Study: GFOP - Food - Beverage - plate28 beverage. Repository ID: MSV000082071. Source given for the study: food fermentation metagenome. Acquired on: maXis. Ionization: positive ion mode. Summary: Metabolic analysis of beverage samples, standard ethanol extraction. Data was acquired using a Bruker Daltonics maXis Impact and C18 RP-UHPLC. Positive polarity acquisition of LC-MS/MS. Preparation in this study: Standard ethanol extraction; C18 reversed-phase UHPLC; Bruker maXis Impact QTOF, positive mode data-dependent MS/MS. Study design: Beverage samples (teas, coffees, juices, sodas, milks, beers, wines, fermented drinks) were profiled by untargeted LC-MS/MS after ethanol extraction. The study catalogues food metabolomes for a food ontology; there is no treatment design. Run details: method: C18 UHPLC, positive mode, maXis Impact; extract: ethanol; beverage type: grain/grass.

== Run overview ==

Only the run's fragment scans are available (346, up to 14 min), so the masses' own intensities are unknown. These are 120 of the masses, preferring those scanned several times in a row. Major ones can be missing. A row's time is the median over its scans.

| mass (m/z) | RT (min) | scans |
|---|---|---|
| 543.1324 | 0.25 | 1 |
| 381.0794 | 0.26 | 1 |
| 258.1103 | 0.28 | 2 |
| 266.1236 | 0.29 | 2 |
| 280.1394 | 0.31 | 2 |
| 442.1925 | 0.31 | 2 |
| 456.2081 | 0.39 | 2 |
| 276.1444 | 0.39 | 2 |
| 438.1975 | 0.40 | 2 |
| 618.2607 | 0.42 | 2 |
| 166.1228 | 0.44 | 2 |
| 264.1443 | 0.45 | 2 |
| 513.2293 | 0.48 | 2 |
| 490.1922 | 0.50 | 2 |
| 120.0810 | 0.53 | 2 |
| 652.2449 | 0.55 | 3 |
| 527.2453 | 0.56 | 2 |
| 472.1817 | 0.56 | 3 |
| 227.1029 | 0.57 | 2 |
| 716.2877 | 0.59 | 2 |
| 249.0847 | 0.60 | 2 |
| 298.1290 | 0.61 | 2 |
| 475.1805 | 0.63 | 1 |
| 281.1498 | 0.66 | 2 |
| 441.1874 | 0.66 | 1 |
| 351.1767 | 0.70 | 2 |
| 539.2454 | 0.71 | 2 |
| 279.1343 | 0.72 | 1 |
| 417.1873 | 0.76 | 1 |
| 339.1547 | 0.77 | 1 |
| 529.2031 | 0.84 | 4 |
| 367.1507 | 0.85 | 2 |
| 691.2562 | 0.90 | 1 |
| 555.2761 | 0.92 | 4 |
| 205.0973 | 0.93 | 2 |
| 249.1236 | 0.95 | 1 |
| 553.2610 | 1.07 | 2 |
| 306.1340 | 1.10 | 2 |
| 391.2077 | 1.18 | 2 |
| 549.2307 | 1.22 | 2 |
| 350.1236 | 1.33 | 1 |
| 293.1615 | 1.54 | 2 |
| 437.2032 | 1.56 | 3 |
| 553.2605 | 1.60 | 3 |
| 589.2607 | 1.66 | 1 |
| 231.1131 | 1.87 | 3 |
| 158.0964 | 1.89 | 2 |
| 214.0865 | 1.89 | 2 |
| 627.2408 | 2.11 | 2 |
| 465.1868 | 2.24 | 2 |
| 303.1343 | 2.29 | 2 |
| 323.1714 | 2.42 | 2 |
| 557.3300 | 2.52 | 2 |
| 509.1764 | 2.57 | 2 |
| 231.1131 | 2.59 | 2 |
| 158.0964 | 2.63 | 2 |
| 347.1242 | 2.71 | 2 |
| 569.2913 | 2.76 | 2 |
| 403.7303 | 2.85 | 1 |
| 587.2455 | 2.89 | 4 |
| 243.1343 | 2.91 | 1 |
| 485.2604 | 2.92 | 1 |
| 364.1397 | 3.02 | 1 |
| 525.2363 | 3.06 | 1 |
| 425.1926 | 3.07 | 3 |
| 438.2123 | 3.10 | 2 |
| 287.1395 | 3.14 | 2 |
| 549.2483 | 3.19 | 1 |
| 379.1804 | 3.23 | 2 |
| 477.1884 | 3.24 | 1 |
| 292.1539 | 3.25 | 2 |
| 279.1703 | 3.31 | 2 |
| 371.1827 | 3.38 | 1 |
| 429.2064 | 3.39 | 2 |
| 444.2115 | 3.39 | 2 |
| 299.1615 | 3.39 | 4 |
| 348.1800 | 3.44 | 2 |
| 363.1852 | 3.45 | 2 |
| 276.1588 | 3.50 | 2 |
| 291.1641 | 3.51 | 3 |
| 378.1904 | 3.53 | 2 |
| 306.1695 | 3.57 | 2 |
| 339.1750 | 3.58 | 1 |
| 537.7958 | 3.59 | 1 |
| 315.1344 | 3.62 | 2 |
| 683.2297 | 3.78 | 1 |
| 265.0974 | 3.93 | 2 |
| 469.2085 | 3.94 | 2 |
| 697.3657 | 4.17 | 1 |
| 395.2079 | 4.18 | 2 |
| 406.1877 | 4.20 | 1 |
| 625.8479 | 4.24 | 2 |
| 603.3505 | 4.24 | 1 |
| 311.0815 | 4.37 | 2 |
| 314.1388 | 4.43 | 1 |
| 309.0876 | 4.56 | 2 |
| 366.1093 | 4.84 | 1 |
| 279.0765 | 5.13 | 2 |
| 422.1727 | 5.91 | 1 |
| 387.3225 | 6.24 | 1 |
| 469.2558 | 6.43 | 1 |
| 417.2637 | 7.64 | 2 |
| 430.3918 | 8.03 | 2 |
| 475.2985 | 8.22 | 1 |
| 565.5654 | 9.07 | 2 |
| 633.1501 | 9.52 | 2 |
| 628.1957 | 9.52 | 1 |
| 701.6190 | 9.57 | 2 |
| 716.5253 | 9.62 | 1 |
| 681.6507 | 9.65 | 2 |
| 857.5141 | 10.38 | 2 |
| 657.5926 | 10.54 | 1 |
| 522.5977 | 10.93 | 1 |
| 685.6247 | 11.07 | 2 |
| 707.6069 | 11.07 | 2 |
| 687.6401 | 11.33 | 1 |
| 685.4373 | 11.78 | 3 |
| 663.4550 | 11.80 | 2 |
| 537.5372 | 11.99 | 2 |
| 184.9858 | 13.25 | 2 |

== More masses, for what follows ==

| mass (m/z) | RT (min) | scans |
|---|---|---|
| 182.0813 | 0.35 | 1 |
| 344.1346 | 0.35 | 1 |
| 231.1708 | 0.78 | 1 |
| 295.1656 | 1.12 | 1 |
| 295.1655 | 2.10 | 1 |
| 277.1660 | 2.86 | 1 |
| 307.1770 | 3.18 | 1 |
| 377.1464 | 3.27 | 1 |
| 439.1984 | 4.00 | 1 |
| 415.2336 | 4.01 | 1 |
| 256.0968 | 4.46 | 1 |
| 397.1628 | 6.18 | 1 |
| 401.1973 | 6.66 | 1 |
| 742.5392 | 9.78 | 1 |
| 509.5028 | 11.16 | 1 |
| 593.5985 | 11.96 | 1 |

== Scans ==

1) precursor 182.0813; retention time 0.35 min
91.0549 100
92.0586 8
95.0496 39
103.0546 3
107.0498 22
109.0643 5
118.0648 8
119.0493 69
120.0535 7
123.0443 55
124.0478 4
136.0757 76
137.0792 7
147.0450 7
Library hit: Tyrosine; C9H11NO3; [M+H]+; NC(Cc1ccc(O)cc1)C(=O)O.
Peak assignments:
  91.0549 C7H7+ benzyl/tropylium
  95.0496 C6H7O+ (*c1ccc(O)cc1)
  103.0546 C8H7+ loss of CH5NO3
  107.0498 C7H7O+ hydroxybenzyl
  109.0643 C7H9O+ (*Cc1ccc(O)cc1)
  118.0648 C8H8N+ loss of CH2O2 + H2O
  119.0493 C8H7O+ loss of CH5NO2
  123.0443 C7H7O2+ loss of C2H5NO
  136.0757 C8H10NO+ tyrosine immonium
  147.0450 C9H7O2+ loss of H2O + NH3

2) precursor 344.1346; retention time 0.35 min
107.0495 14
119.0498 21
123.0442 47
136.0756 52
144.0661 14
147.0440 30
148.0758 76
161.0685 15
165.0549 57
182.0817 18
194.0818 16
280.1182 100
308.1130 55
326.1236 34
Likely N-Fructosyl tyrosine, O=C(O)C(Cc1ccc(O)cc1)NCC1(O)OC(CO)C(O)C1O or a close isomer (C15H21NO8, [M+H]+). Estimated probability 0.81. Class: Carboxylic acids and derivatives.
Chance of each structure for C15H21NO8 [M+H]+:
  N-(1-deoxy-fructopyranos-1-yl)-tyrosine betaine, O=C(O)C(Cc1ccc(O)cc1)NCC1(O)OCC(O)C(O)C1O (16%)
  N-Fructosyl tyrosine, O=C(O)C(Cc1ccc(O)cc1)NCC1(O)OC(CO)C(O)C1O (16%)
  O=C(O)C(Cc1ccc(O)cc1)NCC(=O)C(O)C(O)C(O)CO (4%)
  other (64%)
Peak assignments:
  107.0495 C7H7O+
  119.0498 C8H7O+
  123.0442 C7H7O2+
  136.0756 C8H10NO+
  144.0661 C6H10NO3+
  147.0440 C9H7O2+
  148.0758 C9H10NO+
  165.0549 C9H9O3+
  182.0817 C9H12NO3+
  194.0818 C10H12NO3+
  280.1182 C14H18NO5+ loss of CH2O2 + H2O
  308.1130 C15H18NO6+ loss of 2 H2O
  326.1236 C15H20NO7+ loss of H2O

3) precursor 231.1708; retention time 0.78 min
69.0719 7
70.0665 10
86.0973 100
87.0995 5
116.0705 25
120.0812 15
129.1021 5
[M+H]+ of C11H22N2O3; a weak lead is H-Ile-Val-OH, CCC(C)C(N)C(=O)NC(C(=O)O)C(C)C or something close to it. Estimated probability 0.58. Class: Carboxylic acids and derivatives.
Chance of each structure for C11H22N2O3 [M+H]+:
  H-Ile-Val-OH, CCC(C)C(N)C(=O)NC(C(=O)O)C(C)C (11%)
  Leucylvaline, CC(C)CC(N)C(=O)NC(C(=O)O)C(C)C (9%)
  other (80%)
Peak assignments:
  86.0973 C5H12N+
  116.0705 C5H10NO2+
  120.0812 C8H10N+
  129.1021 C6H13N2O+

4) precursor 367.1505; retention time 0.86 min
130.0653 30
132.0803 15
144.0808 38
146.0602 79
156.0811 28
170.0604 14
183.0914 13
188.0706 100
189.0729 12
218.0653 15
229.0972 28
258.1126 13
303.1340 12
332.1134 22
Putatively 1-beta-D-Glucopyranosyl-L-tryptophan (C17H22N2O7, [M+H]+): c1ccc2c(CC(N)C(=O)O)cn(C3OC(CO)C(O)C(O)C3O)c2c1.
Peak assignments:
  130.0653 C9H8N+ indolylmethyl (quinolinium)
  132.0803 C9H10N+
  144.0808 C10H10N+
  146.0602 C9H8NO+
  156.0811 C11H10N+
  170.0604 C11H8NO+
  183.0914 C12H11N2+
  188.0706 C11H10NO2+
  218.0653 C8H12NO6+
  229.0972 C13H13N2O2+
  258.1126 C15H16NO3+
  303.1340 C16H19N2O4+ loss of CH2O2 + H2O
  332.1134 C17H18NO6+ loss of H2O + NH3

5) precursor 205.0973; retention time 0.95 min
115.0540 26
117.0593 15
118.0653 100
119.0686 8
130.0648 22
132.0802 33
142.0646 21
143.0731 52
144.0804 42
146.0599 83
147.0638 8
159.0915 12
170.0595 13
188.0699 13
Putatively Tryptophan (C11H12N2O2, [M+H]+): NC(Cc1c[nH]c2ccccc12)C(=O)O.
Peak assignments:
  115.0540 C9H7+ loss of C2H6N2O2
  118.0653 C8H8N+ (*c1c[nH]c2ccccc12)
  130.0648 C9H8N+ indolylmethyl (quinolinium)
  132.0802 C9H10N+ (*Cc1c[nH]c2ccccc12)
  142.0646 C10H8N+ loss of CH5NO2
  143.0731 C10H9N+•
  144.0804 C10H10N+ loss of CH3NO2
  146.0599 C9H8NO+ loss of C2H5NO
  159.0915 C10H11N2+ tryptophan immonium
  170.0595 C11H8NO+ loss of H2O + NH3
  188.0699 C11H10NO2+ loss of NH3

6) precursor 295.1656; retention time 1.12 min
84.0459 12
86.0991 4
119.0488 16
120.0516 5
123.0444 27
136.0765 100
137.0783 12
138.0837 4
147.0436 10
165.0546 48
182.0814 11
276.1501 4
Likely H-Leu-Tyr-OH, CC(C)CC(N)C(=O)NC(Cc1ccc(O)cc1)C(=O)O or a close isomer (C15H22N2O4, [M+H]+). Estimated probability 0.71. Class: Carboxylic acids and derivatives.
Chance of each structure for C15H22N2O4 [M+H]+:
  H-Leu-Tyr-OH, CC(C)CC(N)C(=O)NC(Cc1ccc(O)cc1)C(=O)O (17%)
  Ile-Tyr, CCC(C)C(N)C(=O)NC(Cc1ccc(O)cc1)C(=O)O (4%)
  2-(6-aminohexanoylamino)-3-(4-hydroxyphenyl)propanoic acid, NCCCCCC(=O)NC(Cc1ccc(O)cc1)C(=O)O (3%)
  other (76%)
Peak assignments:
  119.0488 C8H7O+
  123.0444 C7H7O2+
  136.0765 C8H10NO+
  147.0436 C9H7O2+
  165.0546 C9H9O3+
  182.0814 C9H12NO3+

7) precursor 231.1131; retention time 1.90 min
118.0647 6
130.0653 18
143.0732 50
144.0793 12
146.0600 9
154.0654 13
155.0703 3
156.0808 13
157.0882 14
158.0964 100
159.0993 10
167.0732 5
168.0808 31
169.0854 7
C13H14N2O2, seen as [M+H]+. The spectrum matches Tetrahydroharman-3-carboxylic acid, CC1NC(C(=O)O)Cc2c1[nH]c1ccccc21 (MSI level 2).
Peak assignments:
  118.0647 C8H8N+
  130.0653 C9H8N+ indolylmethyl (quinolinium)
  143.0732 C10H9N+•
  146.0600 C9H8NO+ loss of C4H7NO
  154.0654 C11H8N+ loss of C2H7NO2
  156.0808 C11H10N+ loss of C2H5NO2
  157.0882 C11H11N+•
  158.0964 C11H12N+ loss of C2H3NO2
  168.0808 C12H10N+ loss of CH5NO2

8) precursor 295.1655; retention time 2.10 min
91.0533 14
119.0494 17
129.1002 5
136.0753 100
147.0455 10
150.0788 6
H-Tyr-Leu-OH, CC(C)CC(NC(=O)C(N)Cc1ccc(O)cc1)C(=O)O or a close isomer (C15H22N2O4, [M+H]+). Estimated probability 0.93. Class: Carboxylic acids and derivatives.
Chance of each structure for C15H22N2O4 [M+H]+:
  H-Tyr-Leu-OH, CC(C)CC(NC(=O)C(N)Cc1ccc(O)cc1)C(=O)O (40%)
  H-Tyr-Ile-OH, CCC(C)C(NC(=O)C(N)Cc1ccc(O)cc1)C(=O)O (9%)
  other (51%)
Peak assignments:
  119.0494 C8H7O+
  136.0753 C8H10NO+

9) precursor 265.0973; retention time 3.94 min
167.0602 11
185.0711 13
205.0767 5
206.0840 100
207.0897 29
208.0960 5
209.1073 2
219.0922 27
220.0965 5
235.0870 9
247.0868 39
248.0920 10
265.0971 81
Likely Perlolyrine, OCc1ccc(-c2nccc3c2[nH]c2ccccc23)o1 (C16H12N2O2, [M+H]+). Estimated probability 0.74.
Chance of each structure for C16H12N2O2 [M+H]+:
  Perlolyrine, OCc1ccc(-c2nccc3c2[nH]c2ccccc23)o1 (74%)
  other (26%)
Peak assignments:
  167.0602 C11H7N2+ (*c1nccc2c1[nH]c1ccccc12)
  185.0711 C11H9N2O+ loss of C5H4O
  205.0767 C14H9N2+ loss of C2H4O2
  206.0840 C14H10N2+•
  219.0922 C15H11N2+ loss of CH2O2
  235.0870 C15H11N2O+ loss of CH2O
  247.0868 C16H11N2O+ loss of H2O
  265.0971 C16H13N2O2+ precursor

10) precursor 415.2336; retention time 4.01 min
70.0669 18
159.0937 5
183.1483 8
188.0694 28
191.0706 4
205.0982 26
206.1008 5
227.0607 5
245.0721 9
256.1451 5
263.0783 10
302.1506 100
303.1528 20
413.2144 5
[M+H]+ of C22H30N4O4; a weak lead is CCC(C)C(N)C(=O)N1CCCC1C(=O)NC(Cc1c[nH]c2ccccc12)C(=O)O or something close to it. Estimated probability 0.52. Class: Carboxylic acids and derivatives.
Chance of each structure for C22H30N4O4 [M+H]+:
  CCC(C)C(N)C(=O)N1CCCC1C(=O)NC(Cc1c[nH]c2ccccc12)C(=O)O (24%)
  CC(C)CC(N)C(=O)N1CCCC1C(=O)NC(Cc1c[nH]c2ccccc12)C(=O)O (16%)
  other (60%)
Peak assignments:
  188.0694 C9H8N4O+•
  191.0706 C11H11O3+
  205.0982 C11H13N2O2+
  256.1451 C15H18N3O+
  263.0783 C11H11N4O4+
  302.1506 C16H20N3O3+

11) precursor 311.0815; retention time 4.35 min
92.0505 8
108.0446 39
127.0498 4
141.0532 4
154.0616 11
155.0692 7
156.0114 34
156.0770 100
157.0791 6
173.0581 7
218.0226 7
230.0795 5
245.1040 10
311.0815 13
Likely Sulfadimethoxine, COc1cc(NS(=O)(=O)c2ccc(N)cc2)nc(OC)n1 (C12H14N4O4S, [M+H]+). Estimated probability 0.79.
Chance of each structure for C12H14N4O4S [M+H]+:
  Sulfadimethoxine, COc1cc(NS(=O)(=O)c2ccc(N)cc2)nc(OC)n1 (79%)
  sulphamoprine, COc1cc(OC)nc(NS(=O)(=O)c2ccc(N)cc2)n1 (9%)
  Sulfadoxine, COc1ncnc(NS(=O)(=O)c2ccc(N)cc2)c1OC (5%)
  other (7%)
Peak assignments:
  92.0505 C6H6N+ (*c1ccc(N)cc1)
  108.0446 C6H6NO+
  154.0616 C6H8N3O2+ (*Nc1cc(OC)nc(OC)n1)
  156.0114 C6H6NO2S+ (*S(=O)(=O)c1ccc(N)cc1)
  156.0770 C6H10N3O2+ (*Nc1cc(OC)nc(OC)n1)
  218.0226 C6H8N3O4S+ (*S(=O)(=O)Nc1cc(OC)nc(OC)n1)
  245.1040 C12H13N4O2+ loss of H2O2S
  311.0815 C12H15N4O4S+ precursor

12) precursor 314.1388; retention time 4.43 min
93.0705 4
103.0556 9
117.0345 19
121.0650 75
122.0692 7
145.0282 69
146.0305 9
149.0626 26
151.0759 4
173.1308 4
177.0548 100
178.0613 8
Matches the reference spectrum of feruloyltyramine. Formula C18H19NO4, ion [M+H]+, structure COc1cc(C=CC(O)=NCCc2ccc(O)cc2)ccc1O.
Peak assignments:
  93.0705 C7H9+
  117.0345 C8H5O+
  121.0650 C8H9O+ (*CCc1ccc(O)cc1)
  145.0282 C9H5O2+
  177.0548 C10H9O3+

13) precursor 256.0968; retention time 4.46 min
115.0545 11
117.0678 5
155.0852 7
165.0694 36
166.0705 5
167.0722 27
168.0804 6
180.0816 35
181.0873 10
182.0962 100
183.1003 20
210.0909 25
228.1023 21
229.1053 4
Tentatively O=Cc1ccc2n1C(Cc1ccccc1)C(=O)OC2 (C15H13NO3, [M+H]+). Estimated probability 0.63.
Chance of each structure for C15H13NO3 [M+H]+:
  O=Cc1ccc2n1C(Cc1ccccc1)C(=O)OC2 (63%)
  O=C(O)Cc1cc2c([nH]1)C(=O)c1ccccc1CC2 (4%)
  other (33%)
Peak assignments:
  115.0545 C9H7+
  155.0852 C12H11+
  165.0694 C13H9+ loss of C2H5NO3
  167.0722 C12H9N+•
  168.0804 C12H10N+ loss of C3H4O3
  180.0816 C13H10N+ loss of C2H4O3
  182.0962 C13H12N+ loss of C2H2O3
  210.0909 C14H12NO+ loss of CH2O2
  228.1023 C14H14NO2+ loss of CO

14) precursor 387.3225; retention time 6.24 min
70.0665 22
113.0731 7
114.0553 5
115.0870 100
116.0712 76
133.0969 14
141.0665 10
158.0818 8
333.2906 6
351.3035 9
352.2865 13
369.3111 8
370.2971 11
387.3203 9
[M+H]+ of C21H42N2O4; a weak lead is 3-hydroxyhexadecanoyl ornithine, CCCCCCCCCCCCCC(O)CC(=O)NC(CCCN)C(=O)O or something close to it. Estimated probability 0.59. Class: Carboxylic acids and derivatives.
Peak assignments:
  114.0553 C5H8NO2+
  115.0870 C5H11N2O+
  116.0712 C5H10NO2+
  133.0969 C5H13N2O2+
  141.0665 C6H9N2O2+
  158.0818 C7H12NO3+
  333.2906 C21H37N2O+ loss of 3 H2O
  369.3111 C21H41N2O3+ loss of H2O
  387.3203 C21H43N2O4+ precursor

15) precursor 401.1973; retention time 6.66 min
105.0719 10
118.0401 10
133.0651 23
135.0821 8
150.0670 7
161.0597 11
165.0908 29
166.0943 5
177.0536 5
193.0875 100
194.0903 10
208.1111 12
[M+H-H2O]+, C23H30O7, C=CCc1cc(OC)c(OC(C)C(O)c2cc(OC)c(OC)c(OC)c2)c(OC)c1, 2-(4-Allyl-2,6-dimethoxyphenoxy)-1-(3,4,5-trimethoxyphenyl)-1-propanol [level 2]. Compound class: Lignans, neolignans and related compounds.
Peak assignments:
  133.0651 C9H9O+
  161.0597 C10H9O2+
  165.0908 C10H13O2+

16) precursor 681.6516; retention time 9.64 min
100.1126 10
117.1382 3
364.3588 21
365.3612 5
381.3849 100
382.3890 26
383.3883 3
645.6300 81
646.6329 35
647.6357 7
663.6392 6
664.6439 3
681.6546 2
[M+H]+ of C42H84N2O4; a weak lead is CCCCCCC(O)CCCCCCCCCCC(=O)NCCCCCCNC(=O)CCCCCCCCCCC(O)CCCCCC or something close to it. Estimated probability 0.51.
Peak assignments:
  100.1126 C6H14N+
  364.3588 C24H46NO+
  381.3849 C24H49N2O+
  645.6300 C42H81N2O2+ loss of 2 H2O
  663.6392 C42H83N2O3+ loss of H2O
  681.6546 C42H85N2O4+ precursor

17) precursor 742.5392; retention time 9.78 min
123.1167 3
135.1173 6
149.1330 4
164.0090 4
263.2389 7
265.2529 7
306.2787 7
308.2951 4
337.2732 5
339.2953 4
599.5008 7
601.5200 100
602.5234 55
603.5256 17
PE 36:3, C41H76NO8P, [M+H]+; phosphatidylethanolamine by its class-specific fragments.
Peak assignments:
  135.1173 C10H15+
  265.2529 C18H33O+
  306.2787 C20H36NO+
  308.2951 C20H38NO+
  337.2732 C21H37O3+
  601.5200 C39H69O4+

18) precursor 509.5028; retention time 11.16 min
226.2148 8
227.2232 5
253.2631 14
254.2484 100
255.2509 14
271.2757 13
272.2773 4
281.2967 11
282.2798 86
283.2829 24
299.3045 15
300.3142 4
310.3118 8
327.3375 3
[M+H]+ of C32H64N2O2; a weak lead is N-[2-(tetradecanoylamino)ethyl]hexadecanamide, CCCCCCCCCCCCCCCC(=O)NCCNC(=O)CCCCCCCCCCCCC or something close to it. Estimated probability 0.50.
Peak assignments:
  253.2631 C16H33N2+
  254.2484 C16H32NO+
  271.2757 C16H35N2O+
  282.2798 C18H36NO+
  310.3118 C20H40NO+

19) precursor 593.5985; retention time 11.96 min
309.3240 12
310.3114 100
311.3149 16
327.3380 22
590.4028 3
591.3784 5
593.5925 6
Likely CCCCCCCCCCCCCCCCCC(=O)NCCNC(=O)CCCCCCCCCCCCCCCCC or a close isomer (C38H76N2O2, [M+H]+). Estimated probability 0.75. Class: Fatty Acyls.
Peak assignments:
  310.3114 C20H40NO+
  327.3380 C20H43N2O+
  593.5925 C38H77N2O2+ precursor

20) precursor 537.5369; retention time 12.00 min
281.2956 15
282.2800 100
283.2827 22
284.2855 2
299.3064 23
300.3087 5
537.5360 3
[M+H]+ of C34H68N2O2; a weak lead is N-[2-(hexadecanoylamino)ethyl]hexadecanamide, CCCCCCCCCCCCCCCC(=O)NCCNC(=O)CCCCCCCCCCCCCCC or something close to it. Estimated probability 0.68. Class: Fatty Acyls.
Peak assignments:
  281.2956 C18H37N2+
  282.2800 C18H36NO+
  299.3064 C18H39N2O+
  537.5360 C34H69N2O2+ precursor

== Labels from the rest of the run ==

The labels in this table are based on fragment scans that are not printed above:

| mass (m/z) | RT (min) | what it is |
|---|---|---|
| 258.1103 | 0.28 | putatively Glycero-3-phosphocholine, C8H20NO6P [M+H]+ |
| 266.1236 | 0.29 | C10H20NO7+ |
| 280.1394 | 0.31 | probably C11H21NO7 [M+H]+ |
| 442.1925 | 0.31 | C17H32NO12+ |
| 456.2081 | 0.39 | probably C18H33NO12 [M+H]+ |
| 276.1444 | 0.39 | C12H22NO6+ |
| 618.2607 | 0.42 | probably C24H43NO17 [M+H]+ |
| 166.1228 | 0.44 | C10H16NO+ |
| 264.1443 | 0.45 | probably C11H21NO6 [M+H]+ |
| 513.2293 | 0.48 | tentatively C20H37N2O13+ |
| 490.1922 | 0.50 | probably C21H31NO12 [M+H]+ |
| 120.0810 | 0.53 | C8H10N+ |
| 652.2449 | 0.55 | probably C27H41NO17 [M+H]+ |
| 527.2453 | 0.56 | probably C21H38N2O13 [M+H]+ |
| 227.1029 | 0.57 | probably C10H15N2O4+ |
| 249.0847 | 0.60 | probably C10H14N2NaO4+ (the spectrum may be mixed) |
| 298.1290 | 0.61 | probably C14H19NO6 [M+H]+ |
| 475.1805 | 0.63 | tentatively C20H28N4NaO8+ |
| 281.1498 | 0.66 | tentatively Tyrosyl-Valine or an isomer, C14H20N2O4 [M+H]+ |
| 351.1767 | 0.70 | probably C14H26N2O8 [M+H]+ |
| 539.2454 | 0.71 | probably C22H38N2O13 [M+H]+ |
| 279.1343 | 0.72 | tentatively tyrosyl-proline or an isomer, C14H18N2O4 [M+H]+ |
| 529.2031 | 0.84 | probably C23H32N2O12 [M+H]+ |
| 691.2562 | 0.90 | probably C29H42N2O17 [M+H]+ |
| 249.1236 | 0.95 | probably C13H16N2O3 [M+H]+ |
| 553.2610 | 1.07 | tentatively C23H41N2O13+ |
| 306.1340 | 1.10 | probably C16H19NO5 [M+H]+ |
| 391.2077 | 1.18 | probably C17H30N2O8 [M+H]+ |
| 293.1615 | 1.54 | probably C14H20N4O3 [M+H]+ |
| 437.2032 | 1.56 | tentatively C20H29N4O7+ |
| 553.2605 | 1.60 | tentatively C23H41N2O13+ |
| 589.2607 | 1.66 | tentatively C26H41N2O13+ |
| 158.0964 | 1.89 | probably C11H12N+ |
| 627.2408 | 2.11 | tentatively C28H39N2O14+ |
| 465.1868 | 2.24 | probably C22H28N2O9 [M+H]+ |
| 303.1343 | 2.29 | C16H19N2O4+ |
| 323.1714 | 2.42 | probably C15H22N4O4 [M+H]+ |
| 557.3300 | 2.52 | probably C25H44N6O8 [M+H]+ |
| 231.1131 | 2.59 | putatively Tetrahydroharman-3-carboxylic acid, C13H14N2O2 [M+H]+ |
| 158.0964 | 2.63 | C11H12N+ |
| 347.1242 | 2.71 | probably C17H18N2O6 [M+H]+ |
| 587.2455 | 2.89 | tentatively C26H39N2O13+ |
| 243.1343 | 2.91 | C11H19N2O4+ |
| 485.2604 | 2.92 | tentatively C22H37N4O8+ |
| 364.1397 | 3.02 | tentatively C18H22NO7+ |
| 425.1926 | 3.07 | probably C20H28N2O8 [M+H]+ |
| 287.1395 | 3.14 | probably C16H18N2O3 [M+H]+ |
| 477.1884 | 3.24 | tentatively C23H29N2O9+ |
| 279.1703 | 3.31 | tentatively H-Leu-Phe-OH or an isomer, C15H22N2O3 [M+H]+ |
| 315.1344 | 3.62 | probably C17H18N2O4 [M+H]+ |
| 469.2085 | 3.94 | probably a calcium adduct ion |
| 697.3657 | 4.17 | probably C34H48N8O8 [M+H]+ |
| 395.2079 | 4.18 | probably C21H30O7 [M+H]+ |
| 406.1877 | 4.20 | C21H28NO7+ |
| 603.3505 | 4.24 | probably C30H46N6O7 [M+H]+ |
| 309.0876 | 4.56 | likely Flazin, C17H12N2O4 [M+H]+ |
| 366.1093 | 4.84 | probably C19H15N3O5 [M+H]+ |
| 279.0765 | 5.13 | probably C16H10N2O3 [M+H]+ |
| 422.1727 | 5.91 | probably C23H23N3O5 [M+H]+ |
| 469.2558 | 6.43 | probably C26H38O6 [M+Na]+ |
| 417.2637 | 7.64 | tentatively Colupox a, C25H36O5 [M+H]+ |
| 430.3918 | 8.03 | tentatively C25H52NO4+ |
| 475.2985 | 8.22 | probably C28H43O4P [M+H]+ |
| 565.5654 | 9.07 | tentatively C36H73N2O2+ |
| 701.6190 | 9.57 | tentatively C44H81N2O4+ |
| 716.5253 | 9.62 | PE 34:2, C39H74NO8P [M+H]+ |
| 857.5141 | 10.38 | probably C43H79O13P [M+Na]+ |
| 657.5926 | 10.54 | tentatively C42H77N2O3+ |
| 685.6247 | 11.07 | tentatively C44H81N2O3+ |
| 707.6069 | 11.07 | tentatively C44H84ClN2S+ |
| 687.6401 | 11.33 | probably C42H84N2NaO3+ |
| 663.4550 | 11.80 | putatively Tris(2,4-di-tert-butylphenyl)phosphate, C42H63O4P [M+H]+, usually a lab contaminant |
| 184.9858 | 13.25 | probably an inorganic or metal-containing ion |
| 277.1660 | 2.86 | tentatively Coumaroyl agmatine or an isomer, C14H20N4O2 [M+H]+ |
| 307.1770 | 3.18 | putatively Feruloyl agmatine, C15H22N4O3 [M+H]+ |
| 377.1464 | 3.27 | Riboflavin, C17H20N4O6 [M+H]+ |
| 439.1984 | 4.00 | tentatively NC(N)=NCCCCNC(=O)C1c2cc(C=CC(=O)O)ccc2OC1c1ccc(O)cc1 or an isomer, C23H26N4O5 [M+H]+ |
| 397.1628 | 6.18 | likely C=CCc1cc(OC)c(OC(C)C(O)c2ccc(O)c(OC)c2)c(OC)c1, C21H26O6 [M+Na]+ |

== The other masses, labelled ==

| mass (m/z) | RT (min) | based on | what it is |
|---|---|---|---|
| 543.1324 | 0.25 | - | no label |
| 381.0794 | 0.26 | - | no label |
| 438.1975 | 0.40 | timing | probably [M+H-H2O]+ of the molecule that gives 456.2081 (C18H33NO12) |
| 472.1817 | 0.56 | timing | probably [M+H-H2O]+ of the molecule that gives 490.1922 (C21H31NO12) |
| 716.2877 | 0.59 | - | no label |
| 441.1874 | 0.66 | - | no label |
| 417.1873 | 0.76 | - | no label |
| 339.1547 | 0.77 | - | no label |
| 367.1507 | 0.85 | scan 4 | putatively 1-beta-D-Glucopyranosyl-L-tryptophan, C17H22N2O7 [M+H]+ |
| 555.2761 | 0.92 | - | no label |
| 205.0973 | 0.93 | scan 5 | putatively Tryptophan, C11H12N2O2 [M+H]+ |
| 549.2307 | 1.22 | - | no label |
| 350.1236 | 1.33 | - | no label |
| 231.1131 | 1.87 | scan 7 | putatively Tetrahydroharman-3-carboxylic acid, C13H14N2O2 [M+H]+ |
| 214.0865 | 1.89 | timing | probably [M+H-NH3]+ of the molecule that gives 231.1131 (putatively Tetrahydroharman-3-carboxylic acid) |
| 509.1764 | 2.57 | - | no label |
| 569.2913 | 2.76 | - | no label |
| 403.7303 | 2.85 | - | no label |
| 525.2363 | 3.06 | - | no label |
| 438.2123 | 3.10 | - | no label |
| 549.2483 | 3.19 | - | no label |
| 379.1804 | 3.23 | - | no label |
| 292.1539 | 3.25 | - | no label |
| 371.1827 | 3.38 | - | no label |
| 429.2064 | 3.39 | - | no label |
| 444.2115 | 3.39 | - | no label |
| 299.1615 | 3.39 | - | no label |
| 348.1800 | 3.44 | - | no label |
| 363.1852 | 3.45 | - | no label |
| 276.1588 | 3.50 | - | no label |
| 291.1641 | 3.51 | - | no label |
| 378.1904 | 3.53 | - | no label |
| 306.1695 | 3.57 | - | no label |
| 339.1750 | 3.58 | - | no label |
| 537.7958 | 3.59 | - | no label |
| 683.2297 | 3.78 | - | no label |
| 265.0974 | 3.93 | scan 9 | likely Perlolyrine, C16H12N2O2 [M+H]+ |
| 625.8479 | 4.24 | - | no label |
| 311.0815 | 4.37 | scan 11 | likely Sulfadimethoxine, C12H14N4O4S [M+H]+, often an added standard |
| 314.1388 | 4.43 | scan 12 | putatively feruloyltyramine, C18H19NO4 [M+H]+ |
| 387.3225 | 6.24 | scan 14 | tentatively 3-hydroxyhexadecanoyl ornithine or an isomer, C21H42N2O4 [M+H]+ |
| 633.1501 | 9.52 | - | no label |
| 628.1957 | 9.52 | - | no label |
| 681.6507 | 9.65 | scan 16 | tentatively CCCCCCC(O)CCCCCCCCCCC(=O)NCCCCCCNC(=O)CCCCCCCCCCC(O)CCCCCC or an isomer, C42H84N2O4 [M+H]+, usually a lab contaminant |
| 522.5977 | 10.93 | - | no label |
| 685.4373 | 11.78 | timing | probably [M+Na]+ of the molecule that gives 663.4550 (putatively Tris(2,4-di-tert-butylphenyl)phosphate), usually a lab contaminant |
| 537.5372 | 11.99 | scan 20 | tentatively N-[2-(hexadecanoylamino)ethyl]hexadecanamide or an isomer, C34H68N2O2 [M+H]+, usually a lab contaminant |
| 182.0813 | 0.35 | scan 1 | putatively Tyrosine, C9H11NO3 [M+H]+ |
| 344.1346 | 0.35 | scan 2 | likely N-Fructosyl tyrosine or an isomer, C15H21NO8 [M+H]+ |
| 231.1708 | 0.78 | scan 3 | tentatively H-Ile-Val-OH or an isomer, C11H22N2O3 [M+H]+ |
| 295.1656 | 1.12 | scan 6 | likely H-Leu-Tyr-OH or an isomer, C15H22N2O4 [M+H]+ |
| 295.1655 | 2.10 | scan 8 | H-Tyr-Leu-OH or an isomer, C15H22N2O4 [M+H]+ |
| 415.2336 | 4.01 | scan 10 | tentatively CCC(C)C(N)C(=O)N1CCCC1C(=O)NC(Cc1c[nH]c2ccccc12)C(=O)O or an isomer, C22H30N4O4 [M+H]+ |
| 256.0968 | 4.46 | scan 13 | tentatively O=Cc1ccc2n1C(Cc1ccccc1)C(=O)OC2, C15H13NO3 [M+H]+ |
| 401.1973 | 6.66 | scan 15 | putatively 2-(4-Allyl-2,6-dimethoxyphenoxy)-1-(3,4,5-trimethoxyphenyl)-1-propanol, C23H30O7 [M+H-H2O]+ |
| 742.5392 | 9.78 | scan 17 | PE 36:3, C41H76NO8P [M+H]+ |
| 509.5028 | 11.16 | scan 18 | tentatively N-[2-(tetradecanoylamino)ethyl]hexadecanamide or an isomer, C32H64N2O2 [M+H]+, usually a lab contaminant |
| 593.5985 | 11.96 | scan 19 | likely CCCCCCCCCCCCCCCCCC(=O)NCCNC(=O)CCCCCCCCCCCCCCCCC or an isomer, C38H76N2O2 [M+H]+, usually a lab contaminant |

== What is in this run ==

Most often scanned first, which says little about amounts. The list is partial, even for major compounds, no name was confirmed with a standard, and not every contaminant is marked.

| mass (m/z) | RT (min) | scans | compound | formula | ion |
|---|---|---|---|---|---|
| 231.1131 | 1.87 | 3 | putatively Tetrahydroharman-3-carboxylic acid | C13H14N2O2 | [M+H]+ |
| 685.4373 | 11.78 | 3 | putatively Tris(2,4-di-tert-butylphenyl)phosphate, usually a lab contaminant | C42H63O4P | probably [M+Na]+ |
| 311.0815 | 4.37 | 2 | likely Sulfadimethoxine, often an added standard | C12H14N4O4S | [M+H]+ |
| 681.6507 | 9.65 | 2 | tentatively CCCCCCC(O)CCCCCCCCCCC(=O)NCCCCCCNC(=O)CCCCCCCCCCC(O)CCCCCC or an isomer, usually a lab contaminant | C42H84N2O4 | [M+H]+ |
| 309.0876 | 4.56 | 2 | likely Flazin | C17H12N2O4 | [M+H]+ |
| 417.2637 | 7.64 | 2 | tentatively Colupox a | C25H36O5 | [M+H]+ |
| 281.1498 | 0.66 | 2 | tentatively Tyrosyl-Valine or an isomer | C14H20N2O4 | [M+H]+ |
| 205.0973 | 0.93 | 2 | putatively Tryptophan | C11H12N2O2 | [M+H]+ |
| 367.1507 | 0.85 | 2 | putatively 1-beta-D-Glucopyranosyl-L-tryptophan | C17H22N2O7 | [M+H]+ |
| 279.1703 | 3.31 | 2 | tentatively H-Leu-Phe-OH or an isomer | C15H22N2O3 | [M+H]+ |
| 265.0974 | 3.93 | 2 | likely Perlolyrine | C16H12N2O2 | [M+H]+ |
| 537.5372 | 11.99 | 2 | tentatively N-[2-(hexadecanoylamino)ethyl]hexadecanamide or an isomer, usually a lab contaminant | C34H68N2O2 | [M+H]+ |
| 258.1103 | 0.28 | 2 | putatively Glycero-3-phosphocholine | C8H20NO6P | [M+H]+ |
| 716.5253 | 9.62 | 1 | PE 34:2 | C39H74NO8P | [M+H]+ |
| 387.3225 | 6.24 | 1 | tentatively 3-hydroxyhexadecanoyl ornithine or an isomer | C21H42N2O4 | [M+H]+ |
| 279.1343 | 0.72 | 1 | tentatively tyrosyl-proline or an isomer | C14H18N2O4 | [M+H]+ |
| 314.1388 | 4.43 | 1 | putatively feruloyltyramine | C18H19NO4 | [M+H]+ |
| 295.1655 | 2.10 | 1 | H-Tyr-Leu-OH or an isomer | C15H22N2O4 | [M+H]+ |
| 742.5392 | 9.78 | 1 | PE 36:3 | C41H76NO8P | [M+H]+ |
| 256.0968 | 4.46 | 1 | tentatively O=Cc1ccc2n1C(Cc1ccccc1)C(=O)OC2 | C15H13NO3 | [M+H]+ |
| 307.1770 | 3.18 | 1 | putatively Feruloyl agmatine | C15H22N4O3 | [M+H]+ |
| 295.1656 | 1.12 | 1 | likely H-Leu-Tyr-OH or an isomer | C15H22N2O4 | [M+H]+ |
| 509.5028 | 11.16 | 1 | tentatively N-[2-(tetradecanoylamino)ethyl]hexadecanamide or an isomer, usually a lab contaminant | C32H64N2O2 | [M+H]+ |
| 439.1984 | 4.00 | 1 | tentatively NC(N)=NCCCCNC(=O)C1c2cc(C=CC(=O)O)ccc2OC1c1ccc(O)cc1 or an isomer | C23H26N4O5 | [M+H]+ |
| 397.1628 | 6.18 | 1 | likely C=CCc1cc(OC)c(OC(C)C(O)c2ccc(O)c(OC)c2)c(OC)c1 | C21H26O6 | [M+Na]+ |
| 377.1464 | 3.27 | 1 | Riboflavin | C17H20N4O6 | [M+H]+ |
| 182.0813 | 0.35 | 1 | putatively Tyrosine | C9H11NO3 | [M+H]+ |
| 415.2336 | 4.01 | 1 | tentatively CCC(C)C(N)C(=O)N1CCCC1C(=O)NC(Cc1c[nH]c2ccccc12)C(=O)O or an isomer | C22H30N4O4 | [M+H]+ |
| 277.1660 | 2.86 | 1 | tentatively Coumaroyl agmatine or an isomer | C14H20N4O2 | [M+H]+ |
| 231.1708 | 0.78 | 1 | tentatively H-Ile-Val-OH or an isomer | C11H22N2O3 | [M+H]+ |
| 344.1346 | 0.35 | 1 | likely N-Fructosyl tyrosine or an isomer | C15H21NO8 | [M+H]+ |
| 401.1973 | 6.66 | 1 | putatively 2-(4-Allyl-2,6-dimethoxyphenoxy)-1-(3,4,5-trimethoxyphenyl)-1-propanol | C23H30O7 | [M+H-H2O]+ |
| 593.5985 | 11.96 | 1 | likely CCCCCCCCCCCCCCCCCC(=O)NCCNC(=O)CCCCCCCCCCCCCCCCC or an isomer, usually a lab contaminant | C38H76N2O2 | [M+H]+ |